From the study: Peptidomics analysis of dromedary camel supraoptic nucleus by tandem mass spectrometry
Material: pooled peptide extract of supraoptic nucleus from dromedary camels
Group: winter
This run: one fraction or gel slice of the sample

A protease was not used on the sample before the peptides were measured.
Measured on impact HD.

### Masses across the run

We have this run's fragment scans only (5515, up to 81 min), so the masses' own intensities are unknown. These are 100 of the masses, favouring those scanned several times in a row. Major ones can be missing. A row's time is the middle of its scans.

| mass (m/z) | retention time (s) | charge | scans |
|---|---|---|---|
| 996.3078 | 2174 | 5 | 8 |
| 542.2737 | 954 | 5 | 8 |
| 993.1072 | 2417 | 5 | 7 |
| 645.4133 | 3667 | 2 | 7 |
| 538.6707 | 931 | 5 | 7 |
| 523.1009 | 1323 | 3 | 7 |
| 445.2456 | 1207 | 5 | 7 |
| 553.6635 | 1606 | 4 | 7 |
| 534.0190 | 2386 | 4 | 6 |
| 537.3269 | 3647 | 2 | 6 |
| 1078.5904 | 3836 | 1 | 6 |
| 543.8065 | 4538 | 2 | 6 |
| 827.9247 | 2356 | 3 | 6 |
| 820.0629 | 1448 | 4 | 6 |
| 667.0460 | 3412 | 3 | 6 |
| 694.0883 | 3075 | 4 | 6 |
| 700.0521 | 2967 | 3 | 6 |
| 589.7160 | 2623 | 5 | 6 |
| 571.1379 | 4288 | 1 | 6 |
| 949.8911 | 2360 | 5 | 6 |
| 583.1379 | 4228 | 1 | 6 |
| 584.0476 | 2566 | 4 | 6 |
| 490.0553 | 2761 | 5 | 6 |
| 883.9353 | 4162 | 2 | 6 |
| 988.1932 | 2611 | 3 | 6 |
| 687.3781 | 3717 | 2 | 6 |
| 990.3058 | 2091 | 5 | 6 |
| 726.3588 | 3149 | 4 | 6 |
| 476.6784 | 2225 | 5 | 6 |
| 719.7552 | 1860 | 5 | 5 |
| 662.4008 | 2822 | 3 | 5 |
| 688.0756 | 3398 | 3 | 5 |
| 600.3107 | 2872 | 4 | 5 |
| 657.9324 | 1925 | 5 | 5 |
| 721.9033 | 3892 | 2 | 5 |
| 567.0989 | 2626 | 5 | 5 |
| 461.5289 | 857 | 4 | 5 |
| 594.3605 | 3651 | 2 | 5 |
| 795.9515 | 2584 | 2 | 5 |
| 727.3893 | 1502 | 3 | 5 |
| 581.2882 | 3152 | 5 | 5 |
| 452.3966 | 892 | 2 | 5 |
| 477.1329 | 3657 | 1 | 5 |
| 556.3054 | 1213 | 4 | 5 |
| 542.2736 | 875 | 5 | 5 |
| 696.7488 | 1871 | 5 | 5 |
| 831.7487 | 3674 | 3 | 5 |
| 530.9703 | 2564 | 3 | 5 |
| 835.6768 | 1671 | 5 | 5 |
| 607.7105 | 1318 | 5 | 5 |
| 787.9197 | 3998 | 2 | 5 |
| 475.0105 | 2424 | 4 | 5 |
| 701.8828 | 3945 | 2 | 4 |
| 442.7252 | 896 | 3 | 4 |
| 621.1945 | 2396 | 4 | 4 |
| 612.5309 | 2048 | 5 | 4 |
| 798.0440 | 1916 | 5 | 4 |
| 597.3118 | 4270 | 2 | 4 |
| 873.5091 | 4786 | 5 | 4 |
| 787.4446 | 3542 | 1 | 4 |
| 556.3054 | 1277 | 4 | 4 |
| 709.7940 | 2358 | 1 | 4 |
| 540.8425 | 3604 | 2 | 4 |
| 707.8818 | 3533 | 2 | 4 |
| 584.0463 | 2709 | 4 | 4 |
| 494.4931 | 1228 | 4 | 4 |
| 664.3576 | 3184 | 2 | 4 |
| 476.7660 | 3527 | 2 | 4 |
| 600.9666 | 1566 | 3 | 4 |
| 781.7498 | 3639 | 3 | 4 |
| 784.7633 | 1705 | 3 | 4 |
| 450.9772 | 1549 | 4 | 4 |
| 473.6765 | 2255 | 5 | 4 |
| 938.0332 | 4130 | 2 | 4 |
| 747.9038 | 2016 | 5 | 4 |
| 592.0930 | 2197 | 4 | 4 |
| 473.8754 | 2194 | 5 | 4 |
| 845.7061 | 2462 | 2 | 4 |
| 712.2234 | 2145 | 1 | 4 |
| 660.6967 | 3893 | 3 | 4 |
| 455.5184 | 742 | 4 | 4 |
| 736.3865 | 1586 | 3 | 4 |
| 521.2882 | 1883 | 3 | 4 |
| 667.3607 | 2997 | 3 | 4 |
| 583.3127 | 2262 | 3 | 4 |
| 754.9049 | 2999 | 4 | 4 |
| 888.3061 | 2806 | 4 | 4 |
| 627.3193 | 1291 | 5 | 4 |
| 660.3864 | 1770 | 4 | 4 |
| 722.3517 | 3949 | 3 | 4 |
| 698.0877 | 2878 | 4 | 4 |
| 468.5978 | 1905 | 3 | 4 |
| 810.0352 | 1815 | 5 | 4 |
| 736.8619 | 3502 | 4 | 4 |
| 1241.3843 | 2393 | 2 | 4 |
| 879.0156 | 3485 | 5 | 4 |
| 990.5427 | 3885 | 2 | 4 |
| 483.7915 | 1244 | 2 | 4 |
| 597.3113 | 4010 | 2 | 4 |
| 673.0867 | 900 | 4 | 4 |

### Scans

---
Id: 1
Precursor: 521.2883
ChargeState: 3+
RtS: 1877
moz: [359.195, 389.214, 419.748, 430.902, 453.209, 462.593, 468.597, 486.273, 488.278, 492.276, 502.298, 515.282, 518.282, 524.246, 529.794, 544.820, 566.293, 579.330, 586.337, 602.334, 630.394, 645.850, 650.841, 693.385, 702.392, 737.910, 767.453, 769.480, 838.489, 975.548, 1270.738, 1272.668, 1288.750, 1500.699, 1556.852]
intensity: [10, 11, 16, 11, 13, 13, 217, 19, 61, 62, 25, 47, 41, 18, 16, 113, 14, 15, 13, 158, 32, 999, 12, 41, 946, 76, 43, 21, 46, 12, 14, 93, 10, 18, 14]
Interpretation: SALSDLHAHKLRVD
Confidence in the match: 99%
Alternative assignments: -
Source protein: Hemoglobin subunit alpha (HBA, P63106) (or a close relative)
Interpreted peaks: {"389.214": "y3 +RVD", "502.298": "y4 +L", "630.394": "y5 +K", "767.453": "y6 +H", "838.489": "y7 +A", "419.748": "y7++", "975.548": "y8 +H", "488.278": "y8++", "544.820": "y9++ +L", "602.334": "y10++ +D", "645.850": "y11++ +S", "430.902": "y11+++", "702.392": "y12++ +L", "468.597": "y12+++", "737.910": "y13++ +A", "492.276": "y13+++", "359.195": "b4", "693.385": "y12-H2O++", "515.282": "parent-H2O+++", "453.209": "internal SDLH"}

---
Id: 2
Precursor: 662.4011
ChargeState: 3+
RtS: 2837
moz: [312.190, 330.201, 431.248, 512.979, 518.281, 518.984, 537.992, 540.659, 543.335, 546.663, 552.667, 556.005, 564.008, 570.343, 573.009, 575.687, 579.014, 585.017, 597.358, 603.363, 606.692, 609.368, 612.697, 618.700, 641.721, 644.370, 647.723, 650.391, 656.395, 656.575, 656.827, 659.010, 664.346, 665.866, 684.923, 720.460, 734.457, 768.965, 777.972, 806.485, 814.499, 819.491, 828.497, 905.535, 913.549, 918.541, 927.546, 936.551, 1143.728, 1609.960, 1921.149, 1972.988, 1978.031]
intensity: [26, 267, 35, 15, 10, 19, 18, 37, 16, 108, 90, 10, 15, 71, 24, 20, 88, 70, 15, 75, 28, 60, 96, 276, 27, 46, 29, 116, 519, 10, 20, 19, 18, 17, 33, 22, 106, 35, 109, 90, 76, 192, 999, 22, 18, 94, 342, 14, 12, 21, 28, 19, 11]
Interpretation: ILVRYTKRLPQVSTPTL
Confidence in the match: 90%
Alternative assignments: -
Source protein: Albumin (Cadr_000001877, A0A5N4EFP0)
Interpreted peaks: {"330.201": "y3 +PTL", "431.248": "y4 +T", "518.281": "y5 +S", "936.551": "y16++", "1143.728": "b9", "684.923": "b11++ +PQ", "734.457": "b12++ +V", "777.972": "b13++ +S", "828.497": "b14++ +T", "927.546": "b16++ +PT", "312.190": "y3-H2O", "768.965": "b13-H2O++", "819.491": "b14-H2O++", "918.541": "b16-H2O++", "656.395": "parent-H2O+++"}

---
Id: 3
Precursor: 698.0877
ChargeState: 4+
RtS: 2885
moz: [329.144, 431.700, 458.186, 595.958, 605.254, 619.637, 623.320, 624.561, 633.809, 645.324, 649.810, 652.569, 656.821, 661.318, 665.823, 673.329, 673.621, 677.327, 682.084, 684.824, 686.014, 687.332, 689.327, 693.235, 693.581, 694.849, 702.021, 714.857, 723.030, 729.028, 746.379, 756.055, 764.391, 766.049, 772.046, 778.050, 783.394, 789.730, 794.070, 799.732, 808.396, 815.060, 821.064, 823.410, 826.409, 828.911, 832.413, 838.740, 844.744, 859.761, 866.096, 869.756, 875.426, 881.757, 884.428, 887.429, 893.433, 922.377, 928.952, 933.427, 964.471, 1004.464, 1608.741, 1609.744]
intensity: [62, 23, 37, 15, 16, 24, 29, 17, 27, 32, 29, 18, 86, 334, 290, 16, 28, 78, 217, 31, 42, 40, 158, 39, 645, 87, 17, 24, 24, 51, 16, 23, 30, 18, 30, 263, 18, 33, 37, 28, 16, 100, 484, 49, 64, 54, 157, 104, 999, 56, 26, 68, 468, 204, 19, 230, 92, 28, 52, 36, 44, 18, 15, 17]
Interpretation: [Acetyl]-SQAEFEKAAEEVKHLKTKPADDEM[Oxidation]
Confidence in the match: 98%
Alternative assignments: -
Source protein: Acyl-CoA-binding protein (Cadr_000006694, A0A5N4E7I5)
Interpreted peaks: {"693.235": "y6", "922.377": "y8 +TK", "714.857": "y12++", "764.391": "y13++ +V", "828.911": "y14++ +E", "893.433": "y15++ +E", "595.958": "y15+++", "928.952": "y16++ +A", "619.637": "y16+++", "964.471": "y17++ +A", "686.014": "y18+++ +K", "729.028": "y19+++ +E", "778.050": "y20+++ +F", "821.064": "y21+++ +E", "844.744": "y22+++ +A", "633.809": "y22++++", "887.429": "y23+++ +Q", "665.823": "y23++++", "329.144": "b3 +[Acetyl]-SQA", "458.186": "b4 +E", "605.254": "b5 +F", "431.700": "b7++ +EK", "933.427": "b8 +A", "1004.464": "b9 +A", "623.320": "b16+++", "794.070": "b21+++", "832.413": "b22+++ +D", "875.426": "b23+++ +E", "884.428": "y15-H2O++", "1609.744": "b14-NH3", "682.084": "parent-CH4SO++++", "693.581": "parent-H2O++++"}

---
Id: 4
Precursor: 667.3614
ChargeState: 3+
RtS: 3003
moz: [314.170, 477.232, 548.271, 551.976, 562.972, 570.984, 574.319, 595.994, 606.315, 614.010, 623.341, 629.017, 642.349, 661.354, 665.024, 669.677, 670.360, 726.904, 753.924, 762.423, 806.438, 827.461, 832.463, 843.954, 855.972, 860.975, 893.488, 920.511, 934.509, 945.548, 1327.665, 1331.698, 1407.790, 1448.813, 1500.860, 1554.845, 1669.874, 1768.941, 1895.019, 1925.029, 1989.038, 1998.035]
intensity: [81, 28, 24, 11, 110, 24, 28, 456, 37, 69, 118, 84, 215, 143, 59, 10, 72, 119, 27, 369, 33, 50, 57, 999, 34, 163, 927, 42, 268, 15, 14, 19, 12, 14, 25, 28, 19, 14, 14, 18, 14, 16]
Interpretation: DVVYALKRQGRTLYGFGG
Confidence in the match: 99%
Alternative assignments: -
Source protein: Histone H4 (Cadr_000022263, A0A5N4CQI7)
Interpreted peaks: {"606.315": "y11++", "670.360": "y12++ +K", "726.904": "y13++ +L", "762.423": "y14++ +A", "843.954": "y15++ +Y", "562.972": "y15+++", "893.488": "y16++ +V", "595.994": "y16+++", "629.017": "y17+++ +V", "314.170": "b3 +DVV", "477.232": "b4 +Y", "548.271": "b5 +A", "661.354": "b6 +L", "945.548": "b8 +KR", "1500.860": "b13", "832.463": "b14++ +Y", "860.975": "b15++ +G", "934.509": "b16++ +F", "1925.029": "b17 +G", "1669.874": "y15-NH3", "1768.941": "y16-NH3"}

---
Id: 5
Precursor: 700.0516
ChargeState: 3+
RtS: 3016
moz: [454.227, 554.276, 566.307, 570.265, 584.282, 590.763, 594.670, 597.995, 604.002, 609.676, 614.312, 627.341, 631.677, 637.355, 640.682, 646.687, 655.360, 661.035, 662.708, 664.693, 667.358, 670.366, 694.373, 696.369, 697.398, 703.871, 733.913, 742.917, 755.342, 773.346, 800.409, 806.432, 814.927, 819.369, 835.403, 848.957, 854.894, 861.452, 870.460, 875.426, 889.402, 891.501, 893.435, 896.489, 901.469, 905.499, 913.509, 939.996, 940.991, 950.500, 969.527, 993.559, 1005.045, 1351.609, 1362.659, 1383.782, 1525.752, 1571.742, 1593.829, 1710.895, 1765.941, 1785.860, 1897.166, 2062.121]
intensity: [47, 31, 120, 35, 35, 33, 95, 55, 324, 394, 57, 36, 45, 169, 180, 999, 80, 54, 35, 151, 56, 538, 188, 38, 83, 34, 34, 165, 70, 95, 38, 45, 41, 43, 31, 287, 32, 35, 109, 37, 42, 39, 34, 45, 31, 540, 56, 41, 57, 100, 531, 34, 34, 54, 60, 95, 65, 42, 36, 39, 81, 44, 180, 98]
Interpretation: VVVLARHFGKEFTPDLQAA
Confidence in the match: 90%
Alternative assignments: -
Source protein: Hemoglobin subunit beta (HBB, P68231) (or a close relative)
Interpreted peaks: {"614.312": "y6", "950.500": "y17++", "1383.782": "b12", "742.917": "b13++ +T", "848.957": "b15++ +PD", "905.499": "b16++ +L", "969.527": "b17++ +Q", "1005.045": "b18++ +A", "733.913": "b13-H2O++", "896.489": "b16-H2O++", "694.373": "parent-NH3+++", "454.227": "internal PDLQ"}

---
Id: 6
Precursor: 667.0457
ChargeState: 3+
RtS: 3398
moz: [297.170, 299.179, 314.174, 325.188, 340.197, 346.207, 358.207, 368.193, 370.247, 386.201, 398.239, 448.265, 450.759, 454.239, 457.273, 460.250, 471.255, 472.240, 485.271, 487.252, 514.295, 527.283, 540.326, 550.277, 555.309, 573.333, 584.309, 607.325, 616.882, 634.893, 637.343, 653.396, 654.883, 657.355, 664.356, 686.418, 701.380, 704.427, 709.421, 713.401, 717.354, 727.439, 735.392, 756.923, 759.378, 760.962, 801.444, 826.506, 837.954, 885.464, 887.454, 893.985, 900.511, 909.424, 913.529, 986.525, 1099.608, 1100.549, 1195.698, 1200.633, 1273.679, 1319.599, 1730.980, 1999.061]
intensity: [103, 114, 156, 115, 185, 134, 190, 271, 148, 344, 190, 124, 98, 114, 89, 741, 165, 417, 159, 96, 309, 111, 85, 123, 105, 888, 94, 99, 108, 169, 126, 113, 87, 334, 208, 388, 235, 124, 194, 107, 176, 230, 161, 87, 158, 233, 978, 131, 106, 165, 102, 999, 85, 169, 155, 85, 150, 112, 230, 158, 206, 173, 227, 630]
Interpretation: LVGGASLKPEFVDIINAKQ
Confidence in the match: 99%
Alternative assignments: -
Source protein: Triosephosphate isomerase (Cadr_000029358, A0A5N4C6L9)
Interpreted peaks: {"346.207": "y3 +AKQ", "460.250": "y4 +N", "573.333": "y5 +I", "686.418": "y6 +I", "801.444": "y7 +D", "900.511": "y8 +V", "450.759": "y8++", "1273.679": "y11 +PEF", "637.343": "y11++", "701.380": "y12++ +K", "893.985": "y17++", "398.239": "b5", "485.271": "b6 +S", "1099.608": "b11", "657.355": "b13++ +VD", "885.464": "y17-NH3++", "709.421": "b8-NH3", "457.273": "a6"}

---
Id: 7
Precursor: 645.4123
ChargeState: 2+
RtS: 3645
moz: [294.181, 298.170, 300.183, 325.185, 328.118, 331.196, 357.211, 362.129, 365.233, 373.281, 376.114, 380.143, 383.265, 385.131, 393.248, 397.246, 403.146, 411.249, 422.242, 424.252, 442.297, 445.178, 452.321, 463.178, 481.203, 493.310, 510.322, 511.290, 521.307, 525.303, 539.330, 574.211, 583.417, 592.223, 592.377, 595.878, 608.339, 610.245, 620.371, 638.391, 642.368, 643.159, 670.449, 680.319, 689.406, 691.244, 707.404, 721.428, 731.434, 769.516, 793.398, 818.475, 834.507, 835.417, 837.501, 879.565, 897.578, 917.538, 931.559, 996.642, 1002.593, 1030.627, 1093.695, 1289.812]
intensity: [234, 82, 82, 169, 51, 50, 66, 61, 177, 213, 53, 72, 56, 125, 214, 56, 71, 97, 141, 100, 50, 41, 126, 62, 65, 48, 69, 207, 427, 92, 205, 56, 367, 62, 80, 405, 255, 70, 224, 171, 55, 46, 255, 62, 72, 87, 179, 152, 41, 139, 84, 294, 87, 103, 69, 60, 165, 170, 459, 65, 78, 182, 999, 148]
Interpretation: VPPVQVSPLIKL
Confidence in the match: 99%
Alternative assignments: -
Source protein: ATP synthase F(0) complex subunit e, mitochondrial (Cadr_000002413, A0A5N4EFB2)
Interpreted peaks: {"373.281": "y3 +IKL", "583.417": "y5 +PL", "670.449": "y6 +S", "769.516": "y7 +V", "897.578": "y8 +Q", "996.642": "y9 +V", "1093.695": "y10 +P", "595.878": "y11++ +P", "294.181": "b3 +VPP", "393.248": "b4 +V", "521.307": "b5 +Q", "620.371": "b6 +V", "707.404": "b7 +S", "917.538": "b9 +PL", "1030.627": "b10 +I", "879.565": "y8-H2O", "493.310": "a5", "592.377": "a6", "1289.812": "parent", "325.185": "internal PVQ", "397.246": "internal VSPL", "422.242": "internal PPVQ", "424.252": "internal PVQV", "452.321": "internal PLIK", "511.290": "internal PVQVS", "608.339": "internal PPVQVS"}

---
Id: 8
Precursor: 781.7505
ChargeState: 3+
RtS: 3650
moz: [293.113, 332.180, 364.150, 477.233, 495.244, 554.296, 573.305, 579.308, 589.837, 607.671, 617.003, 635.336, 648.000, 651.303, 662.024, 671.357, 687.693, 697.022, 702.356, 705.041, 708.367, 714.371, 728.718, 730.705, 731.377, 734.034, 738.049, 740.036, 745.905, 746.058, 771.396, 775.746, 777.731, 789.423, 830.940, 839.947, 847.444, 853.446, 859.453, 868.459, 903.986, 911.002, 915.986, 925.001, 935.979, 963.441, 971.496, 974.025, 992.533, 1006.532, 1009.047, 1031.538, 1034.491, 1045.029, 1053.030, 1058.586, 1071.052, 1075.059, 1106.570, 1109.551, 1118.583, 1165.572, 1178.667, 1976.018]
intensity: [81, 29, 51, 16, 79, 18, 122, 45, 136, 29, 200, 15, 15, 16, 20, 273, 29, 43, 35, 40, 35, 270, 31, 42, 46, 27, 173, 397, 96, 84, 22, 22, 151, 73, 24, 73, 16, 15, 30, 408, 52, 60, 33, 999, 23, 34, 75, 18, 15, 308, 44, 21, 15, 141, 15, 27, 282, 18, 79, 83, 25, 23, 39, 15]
Interpretation: YTAKGLFRAAVPSGASTGIYEAL
Confidence in the match: 90%
Alternative assignments: -
Source protein: Enolase (Cadr_000013178, A0A5N4DC45)
Interpreted peaks: {"332.180": "y3 +EAL", "495.244": "y4 +Y", "1165.572": "y12", "1178.667": "b11", "589.837": "b11++", "745.905": "b15++", "789.423": "b16++ +S", "839.947": "b17++ +T", "868.459": "b18++ +G", "925.001": "b19++ +I", "1006.532": "b20++ +Y", "1071.052": "b21++ +E", "1106.570": "b22++ +A", "477.233": "y4-H2O", "830.940": "b17-H2O++", "859.453": "b18-H2O++", "775.746": "parent-H2O+++", "293.113": "internal YE", "364.150": "internal YEA"}

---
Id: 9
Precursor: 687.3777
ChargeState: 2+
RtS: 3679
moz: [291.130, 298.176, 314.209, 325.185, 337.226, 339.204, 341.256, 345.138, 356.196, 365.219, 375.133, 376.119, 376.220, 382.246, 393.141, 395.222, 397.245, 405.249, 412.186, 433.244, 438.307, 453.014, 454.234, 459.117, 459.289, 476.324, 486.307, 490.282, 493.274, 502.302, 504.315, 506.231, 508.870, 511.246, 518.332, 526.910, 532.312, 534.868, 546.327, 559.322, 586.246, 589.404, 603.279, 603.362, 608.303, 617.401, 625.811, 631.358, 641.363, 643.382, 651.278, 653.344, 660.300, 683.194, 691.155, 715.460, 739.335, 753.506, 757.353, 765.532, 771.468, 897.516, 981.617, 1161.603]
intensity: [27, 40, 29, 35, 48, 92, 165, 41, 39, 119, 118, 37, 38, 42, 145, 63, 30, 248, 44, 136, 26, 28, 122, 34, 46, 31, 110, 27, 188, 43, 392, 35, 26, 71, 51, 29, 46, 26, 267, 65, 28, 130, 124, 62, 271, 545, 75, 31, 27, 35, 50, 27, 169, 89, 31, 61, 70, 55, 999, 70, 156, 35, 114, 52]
Interpretation: VIKYLPGPLQDM
Confidence in the match: 50%
Alternative assignments: VLKYLPGPLQDM (50%)
The sequence fits with Ile and with Leu.
Source protein: Complexin-1 (Cadr_000002409, A0A5N4EI57)
Interpreted peaks for the first candidate: {"393.141": "y3 +QDM", "506.231": "y4 +L", "603.279": "y5 +P", "660.300": "y6 +G", "757.353": "y7 +P", "1161.603": "y10 +KYL", "341.256": "b3 +VIK", "504.315": "b4 +Y", "617.401": "b5 +L", "771.468": "b7 +PG", "981.617": "b9 +PL", "375.133": "y3-H2O", "376.119": "y3-NH3", "586.246": "y5-NH3", "739.335": "y7-H2O", "486.307": "b4-H2O", "546.327": "b10-H2O++", "476.324": "a4", "589.404": "a5", "339.204": "internal PLQ", "365.219": "internal LPGP", "405.249": "internal IKY", "493.274": "internal PGPLQ", "502.302": "internal KYLP", "518.332": "internal IKYL", "608.303": "internal PGPLQD"}

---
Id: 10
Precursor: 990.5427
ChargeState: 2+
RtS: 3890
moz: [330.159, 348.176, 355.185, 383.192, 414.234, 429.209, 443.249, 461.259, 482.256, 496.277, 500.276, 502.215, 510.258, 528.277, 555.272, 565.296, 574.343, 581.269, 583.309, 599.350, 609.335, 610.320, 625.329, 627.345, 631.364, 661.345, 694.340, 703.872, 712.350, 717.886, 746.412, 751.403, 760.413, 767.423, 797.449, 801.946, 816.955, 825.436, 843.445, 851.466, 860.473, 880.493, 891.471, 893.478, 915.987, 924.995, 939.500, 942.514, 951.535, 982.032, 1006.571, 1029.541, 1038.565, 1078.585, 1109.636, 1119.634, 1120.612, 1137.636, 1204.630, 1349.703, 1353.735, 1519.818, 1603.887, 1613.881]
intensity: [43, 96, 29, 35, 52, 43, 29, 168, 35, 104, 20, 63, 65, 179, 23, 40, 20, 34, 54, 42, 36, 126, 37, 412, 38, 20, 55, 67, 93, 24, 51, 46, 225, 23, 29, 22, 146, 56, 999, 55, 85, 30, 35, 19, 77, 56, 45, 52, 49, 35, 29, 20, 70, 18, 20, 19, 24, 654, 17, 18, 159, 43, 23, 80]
Interpretation: VVNTNVPRASVPDGLLSEL
Confidence in the match: 99%
Alternative assignments: -
Source protein: Macrophage migration inhibitory factor (Cadr_000028313, A0A5N4C8Q5)
Interpreted peaks: {"348.176": "y3 +SEL", "461.259": "y4 +L", "574.343": "y5 +L", "631.364": "y6 +G", "843.445": "y8 +PD", "942.514": "y9 +V", "1029.541": "y10 +S", "1353.735": "y13 +PRA", "891.471": "y17++", "414.234": "b4", "528.277": "b5 +N", "627.345": "b6 +V", "880.493": "b8 +PR", "951.535": "b9 +A", "1038.565": "b10 +S", "1137.636": "b11 +V", "1349.703": "b13 +PD", "703.872": "b14++ +G", "1519.818": "b15 +L", "760.413": "b15++", "816.955": "b16++ +L", "860.473": "b17++ +S", "924.995": "b18++ +E", "443.249": "y4-H2O", "825.436": "y8-H2O", "609.335": "b6-H2O", "610.320": "b6-NH3", "1119.634": "b11-H2O", "1120.612": "b11-NH3", "751.403": "b15-H2O++", "851.466": "b17-H2O++", "915.987": "b18-H2O++", "599.350": "a6", "1109.636": "a11", "982.032": "parent-NH3++", "383.192": "internal PDGL", "429.209": "internal VNTN", "496.277": "internal PDGLL", "583.309": "internal PDGLLS"}

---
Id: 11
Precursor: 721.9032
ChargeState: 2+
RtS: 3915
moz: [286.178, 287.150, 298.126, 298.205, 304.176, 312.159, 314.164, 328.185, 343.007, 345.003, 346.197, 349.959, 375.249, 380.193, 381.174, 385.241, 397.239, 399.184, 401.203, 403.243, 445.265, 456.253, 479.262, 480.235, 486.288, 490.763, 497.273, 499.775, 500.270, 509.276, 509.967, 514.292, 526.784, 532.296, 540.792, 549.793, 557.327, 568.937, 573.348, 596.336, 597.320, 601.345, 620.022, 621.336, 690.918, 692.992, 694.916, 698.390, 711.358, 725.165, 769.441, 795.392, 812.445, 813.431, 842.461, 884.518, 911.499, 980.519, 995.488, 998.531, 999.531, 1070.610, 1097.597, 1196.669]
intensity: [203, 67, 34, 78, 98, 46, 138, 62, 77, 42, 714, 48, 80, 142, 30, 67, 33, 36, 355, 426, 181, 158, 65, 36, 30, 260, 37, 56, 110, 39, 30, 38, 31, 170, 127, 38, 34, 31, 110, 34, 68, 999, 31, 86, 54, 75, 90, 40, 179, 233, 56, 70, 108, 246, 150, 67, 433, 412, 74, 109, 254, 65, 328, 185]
Interpretation: FRVPTPNVSVVDL
Confidence in the match: 99%
Alternative assignments: -
Source protein: Glyceraldehyde-3-phosphate dehydrogenase (Cadr_000029373, A0A5N4C6U9)
Interpreted peaks: {"346.197": "y3 +VDL", "445.265": "y4 +V", "532.296": "y5 +S", "842.461": "y8 +PNV", "304.176": "b2 +FR", "403.243": "b3 +V", "601.345": "b5 +PT", "698.390": "b6 +P", "812.445": "b7 +N", "911.499": "b8 +V", "456.253": "b8++", "998.531": "b9 +S", "499.775": "b9++", "1097.597": "b10 +V", "1196.669": "b11 +V", "328.185": "y3-H2O", "514.292": "y5-H2O", "287.150": "b2-NH3", "385.241": "b3-H2O", "980.519": "b9-H2O", "490.763": "b9-H2O++", "540.792": "b10-NH3++", "375.249": "a3", "573.348": "a5", "401.203": "internal SVVD", "497.273": "internal PNVSV", "596.336": "internal PNVSVV"}

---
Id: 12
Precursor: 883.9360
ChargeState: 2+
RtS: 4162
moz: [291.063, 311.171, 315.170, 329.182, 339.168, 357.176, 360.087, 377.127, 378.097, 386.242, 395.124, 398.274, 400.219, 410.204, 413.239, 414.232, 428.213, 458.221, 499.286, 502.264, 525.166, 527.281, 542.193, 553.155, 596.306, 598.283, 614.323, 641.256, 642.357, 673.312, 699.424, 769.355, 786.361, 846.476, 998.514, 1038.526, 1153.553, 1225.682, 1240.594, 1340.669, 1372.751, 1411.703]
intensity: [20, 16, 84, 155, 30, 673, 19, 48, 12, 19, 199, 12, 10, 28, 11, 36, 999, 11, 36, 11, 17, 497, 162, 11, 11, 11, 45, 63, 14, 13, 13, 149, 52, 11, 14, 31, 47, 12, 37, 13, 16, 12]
Interpretation: [Acetyl]-ASGVAVSDGVIKVFNDM[Oxidation]
Confidence in the match: 99%
Alternative assignments: -
Source protein: Cofilin-1 (Cofilin-1, A0A5N4BXP5)
Interpreted peaks: {"395.124": "y3 +NDM[Oxidation]", "542.193": "y4 +F", "641.256": "y5 +V", "769.355": "y6 +K", "1038.526": "y9 +GVI", "1153.553": "y10 +D", "1240.594": "y11 +S", "357.176": "b4", "428.213": "b5 +A", "527.281": "b6 +V", "786.361": "b9 +SDG", "998.514": "b11 +VI", "1225.682": "b13 +KV", "1372.751": "b14 +F", "378.097": "y3-NH3", "525.166": "y4-NH3", "339.168": "b4-H2O", "410.204": "b5-H2O", "596.306": "b7-H2O", "329.182": "a4", "400.219": "a5", "499.286": "a6", "398.274": "internal GVIK"}

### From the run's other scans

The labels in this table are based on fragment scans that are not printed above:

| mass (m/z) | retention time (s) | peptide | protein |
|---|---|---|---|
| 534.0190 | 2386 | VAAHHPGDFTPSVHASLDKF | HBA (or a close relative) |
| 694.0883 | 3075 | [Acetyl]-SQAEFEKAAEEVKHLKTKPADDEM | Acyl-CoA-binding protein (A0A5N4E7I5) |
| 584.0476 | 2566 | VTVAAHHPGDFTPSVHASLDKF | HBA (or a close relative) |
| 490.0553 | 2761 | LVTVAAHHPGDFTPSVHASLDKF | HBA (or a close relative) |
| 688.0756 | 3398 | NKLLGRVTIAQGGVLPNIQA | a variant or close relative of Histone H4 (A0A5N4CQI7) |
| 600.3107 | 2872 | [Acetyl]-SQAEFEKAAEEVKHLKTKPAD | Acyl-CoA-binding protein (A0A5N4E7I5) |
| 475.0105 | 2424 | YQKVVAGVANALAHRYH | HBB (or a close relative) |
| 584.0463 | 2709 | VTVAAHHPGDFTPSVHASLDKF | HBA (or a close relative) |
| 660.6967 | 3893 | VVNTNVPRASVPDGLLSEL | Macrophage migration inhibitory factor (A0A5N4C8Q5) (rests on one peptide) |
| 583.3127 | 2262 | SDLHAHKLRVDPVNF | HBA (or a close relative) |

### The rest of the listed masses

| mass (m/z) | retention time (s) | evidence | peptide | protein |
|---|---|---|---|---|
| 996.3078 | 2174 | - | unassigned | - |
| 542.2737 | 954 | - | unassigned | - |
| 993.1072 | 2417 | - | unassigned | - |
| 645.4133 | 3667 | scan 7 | VPPVQVSPLIKL | ATP synthase F(0) complex subunit e, mitochondrial (A0A5N4EFB2) |
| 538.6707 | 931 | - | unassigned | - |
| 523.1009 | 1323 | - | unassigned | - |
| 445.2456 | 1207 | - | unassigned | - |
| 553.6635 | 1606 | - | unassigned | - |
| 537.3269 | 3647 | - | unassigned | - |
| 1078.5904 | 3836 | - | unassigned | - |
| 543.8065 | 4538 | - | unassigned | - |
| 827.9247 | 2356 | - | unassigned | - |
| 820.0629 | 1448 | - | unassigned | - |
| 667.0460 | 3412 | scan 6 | LVGGASLKPEFVDIINAKQ | Triosephosphate isomerase (A0A5N4C6L9) |
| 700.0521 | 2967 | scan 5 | VVVLARHFGKEFTPDLQAA | HBB (or a close relative) |
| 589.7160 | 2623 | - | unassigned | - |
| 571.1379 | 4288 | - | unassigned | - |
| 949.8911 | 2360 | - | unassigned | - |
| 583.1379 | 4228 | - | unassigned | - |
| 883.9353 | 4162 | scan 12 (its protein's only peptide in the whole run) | [Acetyl]-ASGVAVSDGVIKVFNDM[Oxidation] | Cofilin-1 (rests on one peptide) |
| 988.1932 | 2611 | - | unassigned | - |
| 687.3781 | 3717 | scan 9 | VIKYLPGPLQDM (I or L uncertain) | Complexin-1 (A0A5N4EI57) |
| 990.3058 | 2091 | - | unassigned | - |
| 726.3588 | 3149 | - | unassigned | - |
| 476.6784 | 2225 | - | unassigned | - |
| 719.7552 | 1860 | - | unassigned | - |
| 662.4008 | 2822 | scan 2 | ILVRYTKRLPQVSTPTL | Albumin (A0A5N4EFP0) |
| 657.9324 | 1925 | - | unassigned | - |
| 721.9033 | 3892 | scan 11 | FRVPTPNVSVVDL | Glyceraldehyde-3-phosphate dehydrogenase (A0A5N4C6U9) |
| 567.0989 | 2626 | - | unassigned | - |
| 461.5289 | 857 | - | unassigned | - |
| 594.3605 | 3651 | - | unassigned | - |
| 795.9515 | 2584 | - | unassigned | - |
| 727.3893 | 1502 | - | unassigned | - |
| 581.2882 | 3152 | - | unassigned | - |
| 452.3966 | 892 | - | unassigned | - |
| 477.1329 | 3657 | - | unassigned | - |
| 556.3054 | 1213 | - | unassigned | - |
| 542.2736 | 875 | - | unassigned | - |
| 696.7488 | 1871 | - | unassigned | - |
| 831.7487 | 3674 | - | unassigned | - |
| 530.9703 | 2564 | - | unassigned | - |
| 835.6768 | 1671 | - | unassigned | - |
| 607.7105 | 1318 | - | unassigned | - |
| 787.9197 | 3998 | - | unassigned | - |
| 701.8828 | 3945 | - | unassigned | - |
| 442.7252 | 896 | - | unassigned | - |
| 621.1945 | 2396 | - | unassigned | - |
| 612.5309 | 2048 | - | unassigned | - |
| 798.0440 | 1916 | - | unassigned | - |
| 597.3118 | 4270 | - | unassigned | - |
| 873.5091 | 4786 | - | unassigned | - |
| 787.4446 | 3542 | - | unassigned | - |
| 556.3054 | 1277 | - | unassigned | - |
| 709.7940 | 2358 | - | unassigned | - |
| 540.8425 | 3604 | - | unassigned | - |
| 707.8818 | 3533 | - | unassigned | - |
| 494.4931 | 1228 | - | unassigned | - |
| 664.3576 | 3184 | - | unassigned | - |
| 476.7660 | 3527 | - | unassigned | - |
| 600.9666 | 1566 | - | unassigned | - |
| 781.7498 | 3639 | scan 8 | YTAKGLFRAAVPSGASTGIYEAL | Enolase (A0A5N4DC45) |
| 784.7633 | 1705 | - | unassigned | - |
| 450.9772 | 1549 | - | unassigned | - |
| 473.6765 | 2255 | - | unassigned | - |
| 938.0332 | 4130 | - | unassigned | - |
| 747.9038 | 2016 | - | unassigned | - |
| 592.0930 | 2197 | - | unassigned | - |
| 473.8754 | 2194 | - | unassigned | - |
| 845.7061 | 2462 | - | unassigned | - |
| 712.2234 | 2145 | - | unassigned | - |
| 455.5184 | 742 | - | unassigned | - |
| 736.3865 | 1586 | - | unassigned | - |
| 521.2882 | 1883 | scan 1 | SALSDLHAHKLRVD | HBA (or a close relative) |
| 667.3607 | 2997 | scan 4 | DVVYALKRQGRTLYGFGG | Histone H4 (A0A5N4CQI7) |
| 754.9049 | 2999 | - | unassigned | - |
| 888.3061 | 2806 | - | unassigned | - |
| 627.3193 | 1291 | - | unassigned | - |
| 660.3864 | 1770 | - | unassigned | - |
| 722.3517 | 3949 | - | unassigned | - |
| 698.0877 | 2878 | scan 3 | [Acetyl]-SQAEFEKAAEEVKHLKTKPADDEM[Oxidation] | Acyl-CoA-binding protein (A0A5N4E7I5) |
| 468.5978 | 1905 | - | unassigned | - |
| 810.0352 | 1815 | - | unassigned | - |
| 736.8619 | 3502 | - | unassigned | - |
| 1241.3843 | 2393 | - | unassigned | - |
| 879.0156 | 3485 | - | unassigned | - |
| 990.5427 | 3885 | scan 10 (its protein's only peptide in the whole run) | VVNTNVPRASVPDGLLSEL | Macrophage migration inhibitory factor (A0A5N4C8Q5) (rests on one peptide) |
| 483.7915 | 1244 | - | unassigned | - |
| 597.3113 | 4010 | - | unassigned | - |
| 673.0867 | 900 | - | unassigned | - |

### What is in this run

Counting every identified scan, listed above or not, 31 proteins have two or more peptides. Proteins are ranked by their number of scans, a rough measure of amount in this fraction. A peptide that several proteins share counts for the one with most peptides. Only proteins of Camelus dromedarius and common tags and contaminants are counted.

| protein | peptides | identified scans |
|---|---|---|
| Hemoglobin subunit alpha (HBA, P63106) | 14 | 103 |
| Histone H4 (Cadr_000022263, A0A5N4CQI7) | 9 | 102 |
| Acyl-CoA-binding protein (Cadr_000006694, A0A5N4E7I5) | 10 | 37 |
| Hemoglobin subunit beta (HBB, P68231) | 5 | 28 |
| Cathepsin D (Cadr_000030493, A0A5N4BY99) | 6 | 20 |
| Complexin-1 (Cadr_000002409, A0A5N4EI57) | 3 | 14 |
| Glyceraldehyde-3-phosphate dehydrogenase (Cadr_000029373, A0A5N4C6U9) | 3 | 12 |
| Histone H4 (Cadr_000022244, A0A5N4CT25) | 3 | 12 |
| Superoxide dismutase (MnSOD, A0A0E3Z5I3) | 3 | 12 |
| Triosephosphate isomerase (Cadr_000029358, A0A5N4C6L9) | 3 | 11 |
| ATP synthase F(0) complex subunit e, mitochondrial (Cadr_000002413, A0A5N4EFB2) | 2 | 11 |
| Myelin-oligodendrocyte glycoprotein (Cadr_000022171, A0A5N4CT17) | 5 | 10 |
| Enolase (Cadr_000013178, A0A5N4DC45) | 3 | 9 |
| Phosphoglycerate mutase (Cadr_000009383, A0A5N4DKB4) | 2 | 8 |
| Tubulin alpha chain (Cadr_000016892, A0A5N4DF99) | 5 | 7 |
| Albumin (Cadr_000001877, A0A5N4EFP0) | 2 | 7 |
| Microtubule-associated protein (Cadr_000019613, A0A5N4D0Z7) | 3 | 6 |
| Cytochrome c oxidase subunit (Cadr_000028045, A0A5N4C8C2) | 3 | 6 |
| Peroxiredoxin-5, mitochondrial (Cadr_000006807, A0A5N4E5Q3) | 2 | 5 |
| Serotransferrin (Cadr_000000127, A0A5N4EKQ6) | 2 | 4 |
| 2',3'-cyclic-nucleotide 3'-phosphodiesterase (Cadr_000019595, A0A5N4D494) | 2 | 4 |
| Pyruvate kinase (Cadr_000026320, A0A5N4CF40) | 2 | 4 |
| Tubulin beta chain (Cadr_000025004, A0A5N4CPD5) | 2 | 4 |
| Parkinson disease protein 7 homolog (Cadr_000013169, A0A5N4DDL3) | 2 | 4 |
| Stathmin (Stathmin, A0A5N4DD87) | 2 | 4 |
| N-acyl-aliphatic-L-amino acid amidohydrolase (Cadr_000020409, A0A5N4CZ11) | 3 | 3 |
| Microtubule-associated protein 4 (Cadr_000020284, A0A5N4D0H6) | 2 | 3 |
| Phosphoglycerate kinase (Cadr_000003108, A0A5N4C286) | 2 | 3 |
| Cytochrome b-c1 complex subunit Rieske, mitochondrial (Cadr_000011449, A0A5N4DV04) | 2 | 3 |
| Calmodulin-2 B (Cadr_000006347, A0A5N4E0R4) | 2 | 3 |
| Adipogenesis regulatory factor (Cadr_000009002, A0A5N4DJ89) | 2 | 3 |